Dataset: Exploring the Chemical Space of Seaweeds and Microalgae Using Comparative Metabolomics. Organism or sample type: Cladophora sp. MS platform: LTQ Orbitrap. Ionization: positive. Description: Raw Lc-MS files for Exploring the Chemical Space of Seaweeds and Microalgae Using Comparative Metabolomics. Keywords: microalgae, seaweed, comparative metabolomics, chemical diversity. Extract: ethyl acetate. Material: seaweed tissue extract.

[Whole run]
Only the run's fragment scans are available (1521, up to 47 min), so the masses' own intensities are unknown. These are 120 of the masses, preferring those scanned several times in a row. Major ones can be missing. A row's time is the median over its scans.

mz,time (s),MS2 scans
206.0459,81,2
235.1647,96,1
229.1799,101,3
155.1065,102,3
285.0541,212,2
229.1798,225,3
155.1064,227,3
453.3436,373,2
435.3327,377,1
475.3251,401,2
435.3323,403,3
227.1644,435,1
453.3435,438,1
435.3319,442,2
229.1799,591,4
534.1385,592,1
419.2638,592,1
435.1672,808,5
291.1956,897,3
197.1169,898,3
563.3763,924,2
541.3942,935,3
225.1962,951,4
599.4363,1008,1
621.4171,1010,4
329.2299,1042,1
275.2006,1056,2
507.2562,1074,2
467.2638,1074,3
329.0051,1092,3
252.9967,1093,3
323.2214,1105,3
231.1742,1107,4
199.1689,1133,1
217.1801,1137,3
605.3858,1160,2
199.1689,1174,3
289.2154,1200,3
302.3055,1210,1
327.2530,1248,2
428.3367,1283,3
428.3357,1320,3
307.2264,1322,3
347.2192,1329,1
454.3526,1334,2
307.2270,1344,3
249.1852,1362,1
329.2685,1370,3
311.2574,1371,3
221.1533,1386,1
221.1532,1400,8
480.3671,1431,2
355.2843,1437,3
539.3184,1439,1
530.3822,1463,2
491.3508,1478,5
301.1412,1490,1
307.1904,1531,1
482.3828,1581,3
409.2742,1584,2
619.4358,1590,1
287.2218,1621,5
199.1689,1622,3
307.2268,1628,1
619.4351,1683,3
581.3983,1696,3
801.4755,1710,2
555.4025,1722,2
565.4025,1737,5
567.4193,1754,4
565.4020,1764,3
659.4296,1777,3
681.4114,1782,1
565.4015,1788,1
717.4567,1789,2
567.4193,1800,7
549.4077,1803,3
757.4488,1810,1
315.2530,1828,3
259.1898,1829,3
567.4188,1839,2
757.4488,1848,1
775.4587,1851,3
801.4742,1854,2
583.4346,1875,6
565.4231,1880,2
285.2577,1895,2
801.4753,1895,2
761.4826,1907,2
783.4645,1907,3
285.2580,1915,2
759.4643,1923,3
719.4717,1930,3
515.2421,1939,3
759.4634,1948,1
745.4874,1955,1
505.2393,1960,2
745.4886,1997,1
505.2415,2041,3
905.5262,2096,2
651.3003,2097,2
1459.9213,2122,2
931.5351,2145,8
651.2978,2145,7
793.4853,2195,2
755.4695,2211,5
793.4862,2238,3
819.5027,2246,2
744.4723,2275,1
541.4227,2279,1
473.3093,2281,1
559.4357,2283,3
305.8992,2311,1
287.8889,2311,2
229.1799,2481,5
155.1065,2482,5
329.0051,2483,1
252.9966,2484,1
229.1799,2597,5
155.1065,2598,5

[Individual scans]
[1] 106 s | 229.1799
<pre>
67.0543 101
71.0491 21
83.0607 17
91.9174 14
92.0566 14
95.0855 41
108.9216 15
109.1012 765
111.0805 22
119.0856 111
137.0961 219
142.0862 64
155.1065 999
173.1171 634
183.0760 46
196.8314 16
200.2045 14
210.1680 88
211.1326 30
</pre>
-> C13H25O3+; most likely C13H24O3 as [M+H]+. No structure assigned.
Fragment ions:
  67.0543 C5H7+
  95.0855 C7H11+
  109.1012 C8H13+
  119.0856 C9H11+
  155.1065 C9H15O2+ (C4H10O lost)
  173.1171 C9H17O3+ (C4H8 lost)

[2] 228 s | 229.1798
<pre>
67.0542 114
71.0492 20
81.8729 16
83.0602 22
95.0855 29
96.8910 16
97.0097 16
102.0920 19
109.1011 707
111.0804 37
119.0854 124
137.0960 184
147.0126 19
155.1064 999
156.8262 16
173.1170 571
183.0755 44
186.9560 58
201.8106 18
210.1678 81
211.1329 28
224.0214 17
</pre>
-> C13H25O3+; most likely C13H24O3 as [M+H]+. No structure assigned.
Fragment ions:
  67.0542 C5H7+
  109.1011 C8H13+
  119.0854 C9H11+
  155.1064 C9H15O2+ (C4H10O lost)
  173.1170 C9H17O3+ (C4H8 lost)

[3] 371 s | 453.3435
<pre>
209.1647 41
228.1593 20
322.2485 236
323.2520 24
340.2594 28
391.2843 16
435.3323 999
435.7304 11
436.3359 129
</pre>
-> [M+H]+ of C24H44N4O4; best candidate, uncertain: O=C1CCCCCNC(=O)CCCCCNC(=O)CCCCCNC(=O)CCCCCN1. Class: Lactams.
Structure candidates for C24H44N4O4 [M+H]+, most likely first:
  O=C1CCCCCNC(=O)CCCCCNC(=O)CCCCCNC(=O)CCCCCN1: 65%
  other: 35%
Fragment ions:
  209.1647 C12H21N2O+
  322.2485 C18H32N3O2+
  435.3323 C24H43N4O3+ (H2O lost)

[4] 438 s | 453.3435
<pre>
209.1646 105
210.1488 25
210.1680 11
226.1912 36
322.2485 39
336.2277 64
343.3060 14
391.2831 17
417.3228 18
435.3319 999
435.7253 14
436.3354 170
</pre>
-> [M+H]+ of C24H44N4O4; best candidate, uncertain: O=C1CCCCC(=O)NCCCCCCNC(=O)CCCCC(=O)NCCCCCCN1.
Structure candidates for C24H44N4O4 [M+H]+, most likely first:
  O=C1CCCCC(=O)NCCCCCCNC(=O)CCCCC(=O)NCCCCCCN1: 65%
  O=C1CCCCCNC(=O)CCCCCNC(=O)CCCCCNC(=O)CCCCCN1: 8%
  other: 27%
Fragment ions:
  209.1646 C12H21N2O+
  336.2277 C18H30N3O3+
  435.3319 C24H43N4O3+ (H2O lost)

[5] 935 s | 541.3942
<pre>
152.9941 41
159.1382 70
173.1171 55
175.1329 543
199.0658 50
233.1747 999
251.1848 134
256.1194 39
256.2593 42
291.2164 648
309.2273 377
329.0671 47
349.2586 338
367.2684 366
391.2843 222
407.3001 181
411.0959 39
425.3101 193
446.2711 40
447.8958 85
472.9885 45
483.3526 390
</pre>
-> Likely PPG (9), CC(O)COC(C)COC(C)COC(C)COC(C)COC(C)COC(C)COC(C)COC(C)CO (C27H56O10, [M+H]+).
Structure candidates for C27H56O10 [M+H]+, most likely first:
  PPG (9), CC(O)COC(C)COC(C)COC(C)COC(C)COC(C)COC(C)COC(C)COC(C)CO: 74%
  other: 26%
Fragment ions:
  159.1382 C9H19O2+
  173.1171 C9H17O3+
  175.1329 C9H19O3+
  233.1747 C12H25O4+
  251.1848 C12H27O5+
  291.2164 C15H31O5+
  309.2273 C15H33O6+
  349.2586 C18H37O6+
  367.2684 C18H39O7+
  407.3001 C21H43O7+
  425.3101 C21H45O8+
  483.3526 C24H51O9+ (C3H6O lost)

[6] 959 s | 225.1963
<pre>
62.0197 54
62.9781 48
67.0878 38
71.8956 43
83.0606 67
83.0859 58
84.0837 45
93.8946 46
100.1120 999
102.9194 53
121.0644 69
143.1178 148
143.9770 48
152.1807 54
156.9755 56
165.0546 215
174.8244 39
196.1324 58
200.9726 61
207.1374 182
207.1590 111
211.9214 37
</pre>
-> Likely Dicyclohexylurea, O=C(NC1CCCCC1)NC1CCCCC1 (C13H24N2O, [M+H]+).
Structure candidates for C13H24N2O [M+H]+, most likely first:
  Dicyclohexylurea, O=C(NC1CCCCC1)NC1CCCCC1: 77%
  other: 23%
Fragment ions:
  83.0606 C4H7N2+
  83.0859 C6H11+
  100.1120 C6H14N+
  121.0644 C8H9O+
  143.1178 C7H15N2O+ (C6H10 lost)

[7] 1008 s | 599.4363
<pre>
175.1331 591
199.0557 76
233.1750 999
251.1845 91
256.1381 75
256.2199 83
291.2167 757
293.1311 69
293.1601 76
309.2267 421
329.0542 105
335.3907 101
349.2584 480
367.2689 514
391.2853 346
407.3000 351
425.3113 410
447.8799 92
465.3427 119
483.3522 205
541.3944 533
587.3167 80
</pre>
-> [M+H]+ of C30H62O11; best candidate, uncertain: PPG (10), CC(O)COC(C)COC(C)COC(C)COC(C)COC(C)COC(C)COC(C)COC(C)COC(C)CO.
Structure candidates for C30H62O11 [M+H]+, most likely first:
  PPG (10), CC(O)COC(C)COC(C)COC(C)COC(C)COC(C)COC(C)COC(C)COC(C)COC(C)CO: 68%
  other: 32%
Fragment ions:
  175.1331 C9H19O3+
  233.1750 C12H25O4+
  251.1845 C12H27O5+
  291.2167 C15H31O5+
  293.1601 C13H25O7+
  309.2267 C15H33O6+
  349.2584 C18H37O6+
  367.2689 C18H39O7+
  407.3000 C21H43O7+
  425.3113 C21H45O8+
  465.3427 C24H49O8+
  483.3522 C24H51O9+
  541.3944 C27H57O10+ (C3H6O lost)

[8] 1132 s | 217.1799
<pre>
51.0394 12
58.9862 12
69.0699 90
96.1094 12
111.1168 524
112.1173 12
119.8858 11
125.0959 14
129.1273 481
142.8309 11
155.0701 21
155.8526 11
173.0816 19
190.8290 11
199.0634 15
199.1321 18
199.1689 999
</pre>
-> C12H25O3+; most likely C12H24O3 as [M+H]+. No structure assigned.
Structure candidates for C12H24O3 [M+H]+, most likely first:
  CC(C)C(=O)OCC(C)(C)C(O)C(C)C: 10%
  3-hydroxy-2,4,4-trimethylpentyl 2-methylpropanoate, CC(C)C(=O)OCC(C)C(O)C(C)(C)C: 3%
  other: 87%
Fragment ions:
  69.0699 C5H9+
  111.1168 C8H15+
  129.1273 C8H17O+ (C4H8O2 lost)
  199.1689 C12H23O2+ (H2O lost)

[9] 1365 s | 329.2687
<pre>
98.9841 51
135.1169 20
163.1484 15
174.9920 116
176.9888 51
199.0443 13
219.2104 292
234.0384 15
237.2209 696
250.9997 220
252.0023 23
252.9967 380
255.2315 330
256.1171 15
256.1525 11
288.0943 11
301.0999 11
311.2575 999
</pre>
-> C19H37O4+; most likely C19H36O4 as [M+H]+. No structure assigned. Class: Glycerolipids.
Fragment ions:
  219.2104 C16H27+
  237.2209 C16H29O+ (C3H8O3 lost)
  255.2315 C16H31O2+ (C3H6O2 lost)
  311.2575 C19H35O3+ (H2O lost)

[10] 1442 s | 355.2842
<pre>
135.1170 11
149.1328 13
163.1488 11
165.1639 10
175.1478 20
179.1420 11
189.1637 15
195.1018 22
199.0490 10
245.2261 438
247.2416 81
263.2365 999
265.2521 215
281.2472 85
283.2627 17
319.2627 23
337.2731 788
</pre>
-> Tentative: MG 18:2 (C21H38O4, [M+H]+). The chain is known only by its carbons and double bonds. Compound class: monoacylglycerol.
Fragment ions:
  135.1170 C10H15+
  149.1328 C11H17+
  163.1488 C12H19+
  165.1639 C12H21+
  175.1478 C13H19+
  179.1420 C12H19O+
  189.1637 C14H21+
  245.2261 C18H29+
  247.2416 C18H31+
  263.2365 C18H31O+ (C3H8O3 lost)
  265.2521 C18H33O+ (C3H6O3 lost)
  281.2472 C18H33O2+ (C3H6O2 lost)
  337.2731 C21H37O3+ (H2O lost)

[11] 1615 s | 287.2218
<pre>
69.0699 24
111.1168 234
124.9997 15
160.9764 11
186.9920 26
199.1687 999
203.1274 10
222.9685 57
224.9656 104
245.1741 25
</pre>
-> C16H31O4+; most likely C16H30O4 as [M+H]+. No structure assigned.
Structure candidates for C16H30O4 [M+H]+, most likely first:
  2,2,4-Trimethyl-1,3-pentadienol diisobutyrate, CC(C)C(=O)OCC(C)(C)C(OC(=O)C(C)C)C(C)C: 19%
  CCCOC(=O)C(C)(C)CCC(C)(C)C(=O)OCCC (in silico): 4%
  dipropyl 2-(2-methylpropyl)-2-propan-2-ylpropanedioate, CCCOC(=O)C(CC(C)C)(C(=O)OCCC)C(C)C: 3%
  other: 74%
Fragment ions:
  111.1168 C8H15+
  199.1687 C12H23O2+ (C4H8O2 lost)

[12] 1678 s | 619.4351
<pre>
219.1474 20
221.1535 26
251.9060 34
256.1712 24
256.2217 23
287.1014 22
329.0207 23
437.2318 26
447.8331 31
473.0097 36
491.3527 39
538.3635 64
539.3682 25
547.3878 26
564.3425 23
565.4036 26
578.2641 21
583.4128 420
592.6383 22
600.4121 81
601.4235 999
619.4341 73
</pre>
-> C40H59O5+; most likely C40H58O5 as [M+H]+. No structure assigned.
Fragment ions:
  583.4128 C40H55O3+ (2 H2O lost)
  601.4235 C40H57O4+ (H2O lost)
  619.4341 precursor

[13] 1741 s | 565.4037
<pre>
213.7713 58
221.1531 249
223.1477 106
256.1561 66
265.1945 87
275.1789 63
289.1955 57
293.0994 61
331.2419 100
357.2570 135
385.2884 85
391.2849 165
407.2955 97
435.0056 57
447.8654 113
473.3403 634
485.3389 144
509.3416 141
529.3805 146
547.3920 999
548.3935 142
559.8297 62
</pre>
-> Formula only (level 4): C40H52O2, [M+H]+.
Fragment ions:
  221.1531 C14H21O2+
  223.1477 C17H19+
  265.1945 C20H25+
  275.1789 C21H23+
  289.1955 C22H25+
  331.2419 C25H31+
  357.2570 C27H33+
  385.2884 C29H37+
  407.2955 C28H39O2+
  473.3403 C33H45O2+ (C7H8 lost)
  509.3416 C36H45O2+ (C4H8 lost)
  547.3920 C40H51O+ (H2O lost)

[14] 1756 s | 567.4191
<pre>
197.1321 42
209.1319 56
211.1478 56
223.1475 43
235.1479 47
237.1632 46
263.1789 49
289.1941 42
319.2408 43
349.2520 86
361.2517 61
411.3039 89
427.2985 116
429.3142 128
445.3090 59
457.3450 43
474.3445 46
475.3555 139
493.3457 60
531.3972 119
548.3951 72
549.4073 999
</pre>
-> C40H55O2+; most likely C40H54O2 as [M+H]+. No structure assigned.

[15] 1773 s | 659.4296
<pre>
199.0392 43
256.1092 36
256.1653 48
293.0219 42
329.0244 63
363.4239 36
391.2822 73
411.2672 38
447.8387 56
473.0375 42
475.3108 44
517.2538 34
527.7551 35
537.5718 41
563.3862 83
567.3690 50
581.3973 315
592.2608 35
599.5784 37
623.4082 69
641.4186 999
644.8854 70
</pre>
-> Likely Fucoxanthin, CC(=O)OC1CC(C)(C)C(=C=CC(C)=CC=CC(C)=CC=CC=C(C)C=CC=C(C)C(=O)CC23OC2(C)CC(O)CC3(C)C)C(C)(O)C1 (C42H58O6, [M+H]+).
Structure candidates for C42H58O6 [M+H]+, most likely first:
  Fucoxanthin, CC(=O)OC1CC(C)(C)C(=C=CC(C)=CC=CC(C)=CC=CC=C(C)C=CC=C(C)C(=O)CC23OC2(C)CC(O)CC3(C)C)C(C)(O)C1: 89%
  other: 11%
Fragment ions:
  199.0392 C12H7O3+
  567.3690 C35H51O6+ (C7H8 lost)
  581.3973 C40H53O3+ (C2H6O3 lost)
  623.4082 C42H55O4+ (2 H2O lost)
  641.4186 C42H57O5+ (H2O lost)

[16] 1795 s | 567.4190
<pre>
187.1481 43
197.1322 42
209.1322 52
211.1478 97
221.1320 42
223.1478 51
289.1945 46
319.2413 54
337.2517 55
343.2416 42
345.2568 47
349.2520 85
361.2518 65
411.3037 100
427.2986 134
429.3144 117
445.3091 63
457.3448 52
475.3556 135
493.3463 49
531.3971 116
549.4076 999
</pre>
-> C40H55O2+; most likely C40H54O2 as [M+H]+. No structure assigned. Class: Prenol lipids.
Structure candidates for C40H54O2 [M+H]+, most likely first:
  CC(C#CC1=C(C)CC(O)CC1(C)C)=CC=CC(C)=CC=CC=C(C)C=CC=C(C)C#CC1C(C)CC(O)CC1(C)C: 11%
  other: 89%
Fragment ions:
  187.1481 C14H19+
  197.1322 C15H17+
  209.1322 C16H17+
  211.1478 C16H19+
  221.1320 C17H17+
  223.1478 C17H19+
  289.1945 C22H25+
  319.2413 C24H31+
  337.2517 C24H33O+
  343.2416 C26H31+
  345.2568 C26H33+
  349.2520 C25H33O+
  361.2518 C26H33O+
  411.3037 C31H39+
  427.2986 C31H39O+
  429.3144 C31H41O+
  445.3091 C31H41O2+
  475.3556 C33H47O2+ (C7H8 lost)
  493.3463 C36H45O+ (C4H10O lost)
  531.3971 C40H51+ (2 H2O lost)
  549.4076 C40H53O+ (H2O lost)

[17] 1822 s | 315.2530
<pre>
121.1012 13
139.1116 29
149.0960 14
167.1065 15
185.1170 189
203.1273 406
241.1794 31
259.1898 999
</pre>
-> Likely Dibutyl sebacate, CCCCOC(=O)CCCCCCCCC(=O)OCCCC (C18H34O4, [M+H]+). Class: Fatty Acyls.
Structure candidates for C18H34O4 [M+H]+, most likely first:
  Dibutyl sebacate, CCCCOC(=O)CCCCCCCCC(=O)OCCCC: 87%
  other: 13%
Fragment ions:
  185.1170 C10H17O3+
  203.1273 C10H19O4+
  259.1898 C14H27O4+ (C4H8 lost)

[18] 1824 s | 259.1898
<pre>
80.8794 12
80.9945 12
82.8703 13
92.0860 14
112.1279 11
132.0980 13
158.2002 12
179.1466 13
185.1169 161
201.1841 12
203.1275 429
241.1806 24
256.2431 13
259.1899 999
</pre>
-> C14H27O4+; most likely C14H26O4 as [M+H]+. No structure assigned. A better scan would help confirm this.
Structure candidates for C14H26O4 [M+H]+, most likely first:
  dibutyladipate, CCCCOC(=O)CCCCC(=O)OCCCC: 8%
  Diisobutyl adipate, CC(C)COC(=O)CCCCC(=O)OCC(C)C: 4%
  10-butoxy-10-oxodecanoic acid, CCCCOC(=O)CCCCCCCCC(=O)O (in silico): 3%
  other: 85%
Fragment ions:
  185.1169 C10H17O3+ (C4H10O lost)
  203.1275 C10H19O4+ (C4H8 lost)
  241.1806 C14H25O3+ (H2O lost)
  259.1899 precursor

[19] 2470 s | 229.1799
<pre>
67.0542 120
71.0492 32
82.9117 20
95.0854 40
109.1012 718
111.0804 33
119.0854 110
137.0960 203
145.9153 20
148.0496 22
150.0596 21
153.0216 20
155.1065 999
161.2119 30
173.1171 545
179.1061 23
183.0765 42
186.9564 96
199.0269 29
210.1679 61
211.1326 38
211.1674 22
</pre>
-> C13H25O3+; most likely C13H24O3 as [M+H]+. No structure assigned.
Fragment ions:
  67.0542 C5H7+
  95.0854 C7H11+
  109.1012 C8H13+
  119.0854 C9H11+
  155.1065 C9H15O2+ (C4H10O lost)
  173.1171 C9H17O3+ (C4H8 lost)

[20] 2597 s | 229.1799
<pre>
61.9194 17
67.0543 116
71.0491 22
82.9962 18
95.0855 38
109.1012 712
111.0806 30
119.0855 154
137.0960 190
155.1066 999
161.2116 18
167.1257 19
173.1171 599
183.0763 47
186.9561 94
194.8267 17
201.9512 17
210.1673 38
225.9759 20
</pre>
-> C13H25O3+; most likely C13H24O3 as [M+H]+. No structure assigned.
Fragment ions:
  67.0543 C5H7+
  109.1012 C8H13+
  119.0855 C9H11+
  155.1066 C9H15O2+ (C4H10O lost)
  173.1171 C9H17O3+ (C4H8 lost)

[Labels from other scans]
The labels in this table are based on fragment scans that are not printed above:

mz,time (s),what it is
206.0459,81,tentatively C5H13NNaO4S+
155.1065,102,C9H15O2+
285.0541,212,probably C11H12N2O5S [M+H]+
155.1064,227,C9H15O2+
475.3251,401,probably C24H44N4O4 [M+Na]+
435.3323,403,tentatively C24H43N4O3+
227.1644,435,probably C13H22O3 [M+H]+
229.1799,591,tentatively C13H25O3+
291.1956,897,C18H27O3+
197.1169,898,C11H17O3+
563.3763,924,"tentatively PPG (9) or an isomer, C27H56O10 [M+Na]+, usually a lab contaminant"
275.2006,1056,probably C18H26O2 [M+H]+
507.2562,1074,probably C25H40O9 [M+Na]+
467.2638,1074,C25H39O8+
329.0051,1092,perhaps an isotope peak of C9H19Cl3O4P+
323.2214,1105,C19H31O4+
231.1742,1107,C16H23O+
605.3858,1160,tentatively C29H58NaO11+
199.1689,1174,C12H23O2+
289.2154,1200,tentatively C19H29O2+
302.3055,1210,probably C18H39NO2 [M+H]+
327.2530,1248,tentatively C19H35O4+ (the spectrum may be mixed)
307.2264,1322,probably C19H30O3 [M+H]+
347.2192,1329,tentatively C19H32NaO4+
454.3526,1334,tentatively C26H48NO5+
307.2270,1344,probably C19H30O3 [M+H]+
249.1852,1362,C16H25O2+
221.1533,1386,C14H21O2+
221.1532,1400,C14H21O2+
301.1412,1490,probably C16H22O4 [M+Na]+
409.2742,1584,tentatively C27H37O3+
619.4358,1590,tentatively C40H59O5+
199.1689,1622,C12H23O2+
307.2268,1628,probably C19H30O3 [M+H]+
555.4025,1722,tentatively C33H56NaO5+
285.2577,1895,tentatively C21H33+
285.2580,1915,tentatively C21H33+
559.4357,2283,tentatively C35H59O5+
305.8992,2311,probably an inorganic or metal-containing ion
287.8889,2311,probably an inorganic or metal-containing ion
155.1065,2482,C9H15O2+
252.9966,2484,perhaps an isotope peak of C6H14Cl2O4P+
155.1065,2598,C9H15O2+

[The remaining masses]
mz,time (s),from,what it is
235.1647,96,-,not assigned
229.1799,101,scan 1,probably C13H24O3 [M+H]+
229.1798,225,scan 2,probably C13H24O3 [M+H]+
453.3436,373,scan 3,"tentatively O=C1CCCCCNC(=O)CCCCCNC(=O)CCCCCNC(=O)CCCCCN1, C24H44N4O4 [M+H]+, usually a lab contaminant"
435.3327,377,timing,"probably [M+H-H2O]+ of the molecule that gives 453.3436 (tentatively O=C1CCCCCNC(=O)CCCCCNC(=O)CCCCCNC(=O)CCCCCN1), usually a lab contaminant"
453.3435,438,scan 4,"tentatively O=C1CCCCC(=O)NCCCCCCNC(=O)CCCCC(=O)NCCCCCCN1, C24H44N4O4 [M+H]+, usually a lab contaminant"
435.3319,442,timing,"probably [M+H-H2O]+ of the molecule that gives 453.3435 (tentatively O=C1CCCCC(=O)NCCCCCCNC(=O)CCCCC(=O)NCCCCCCN1), usually a lab contaminant"
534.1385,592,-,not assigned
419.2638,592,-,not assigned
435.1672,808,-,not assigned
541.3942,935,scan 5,"likely PPG (9), C27H56O10 [M+H]+, usually a lab contaminant"
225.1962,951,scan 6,"likely Dicyclohexylurea, C13H24N2O [M+H]+, usually a lab contaminant"
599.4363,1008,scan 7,"tentatively PPG (10), C30H62O11 [M+H]+, usually a lab contaminant"
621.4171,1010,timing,"probably [M+Na]+ of the molecule that gives 599.4363 (tentatively PPG (10)), usually a lab contaminant"
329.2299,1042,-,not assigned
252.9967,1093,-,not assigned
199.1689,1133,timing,probably [M+H-H2O]+ of the molecule that gives 217.1801 (C12H24O3)
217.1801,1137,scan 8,probably C12H24O3 [M+H]+
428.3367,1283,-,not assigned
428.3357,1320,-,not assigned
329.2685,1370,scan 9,probably C19H36O4 [M+H]+
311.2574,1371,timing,probably [M+H-H2O]+ of the molecule that gives 329.2685 (C19H36O4)
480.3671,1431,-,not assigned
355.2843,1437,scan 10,"tentatively MG 18:2 or an isomer, C21H38O4 [M+H]+"
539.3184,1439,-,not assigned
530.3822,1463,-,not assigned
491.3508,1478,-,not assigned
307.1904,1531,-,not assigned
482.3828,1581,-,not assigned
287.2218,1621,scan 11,probably C16H30O4 [M+H]+
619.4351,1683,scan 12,probably C40H58O5 [M+H]+
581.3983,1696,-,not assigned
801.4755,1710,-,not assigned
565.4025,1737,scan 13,probably C40H52O2 [M+H]+
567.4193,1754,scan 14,probably C40H54O2 [M+H]+
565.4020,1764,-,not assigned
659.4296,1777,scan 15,"likely Fucoxanthin, C42H58O6 [M+H]+"
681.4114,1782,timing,probably [M+Na]+ of the molecule that gives 659.4296 (likely Fucoxanthin)
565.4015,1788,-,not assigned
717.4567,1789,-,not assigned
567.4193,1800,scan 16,probably C40H54O2 [M+H]+
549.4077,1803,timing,probably [M+H-H2O]+ of the molecule that gives 567.4193 (C40H54O2)
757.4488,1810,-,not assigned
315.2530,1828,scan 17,"likely Dibutyl sebacate, C18H34O4 [M+H]+, usually a lab contaminant"
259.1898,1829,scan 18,probably C14H26O4 [M+H]+
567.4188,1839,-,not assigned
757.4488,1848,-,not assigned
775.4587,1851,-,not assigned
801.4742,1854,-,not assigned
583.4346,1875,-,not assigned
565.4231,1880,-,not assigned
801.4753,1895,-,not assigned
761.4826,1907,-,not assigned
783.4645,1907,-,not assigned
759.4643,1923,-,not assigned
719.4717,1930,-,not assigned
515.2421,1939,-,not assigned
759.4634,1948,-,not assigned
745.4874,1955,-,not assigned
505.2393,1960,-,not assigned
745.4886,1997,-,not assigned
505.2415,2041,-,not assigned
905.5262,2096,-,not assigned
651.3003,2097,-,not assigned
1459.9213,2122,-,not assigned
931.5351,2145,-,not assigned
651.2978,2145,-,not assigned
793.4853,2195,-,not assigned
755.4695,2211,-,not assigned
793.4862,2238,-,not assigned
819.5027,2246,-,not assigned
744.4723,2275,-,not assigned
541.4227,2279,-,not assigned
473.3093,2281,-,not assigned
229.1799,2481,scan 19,probably C13H24O3 [M+H]+
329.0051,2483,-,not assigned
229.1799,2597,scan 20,probably C13H24O3 [M+H]+

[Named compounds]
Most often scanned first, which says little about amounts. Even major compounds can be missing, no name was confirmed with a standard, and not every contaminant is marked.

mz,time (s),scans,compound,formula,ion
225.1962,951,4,"likely Dicyclohexylurea, usually a lab contaminant",C13H24N2O,[M+H]+
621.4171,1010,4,"tentatively PPG (10), usually a lab contaminant",C30H62O11,probably [M+Na]+
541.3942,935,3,"likely PPG (9), usually a lab contaminant",C27H56O10,[M+H]+
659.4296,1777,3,likely Fucoxanthin,C42H58O6,[M+H]+
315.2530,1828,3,"likely Dibutyl sebacate, usually a lab contaminant",C18H34O4,[M+H]+
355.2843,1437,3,tentatively MG 18:2 or an isomer,C21H38O4,[M+H]+
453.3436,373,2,"tentatively O=C1CCCCCNC(=O)CCCCCNC(=O)CCCCCNC(=O)CCCCCN1, usually a lab contaminant",C24H44N4O4,[M+H]+
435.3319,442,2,"tentatively O=C1CCCCC(=O)NCCCCCCNC(=O)CCCCC(=O)NCCCCCCN1, usually a lab contaminant",C24H44N4O4,probably [M+H-H2O]+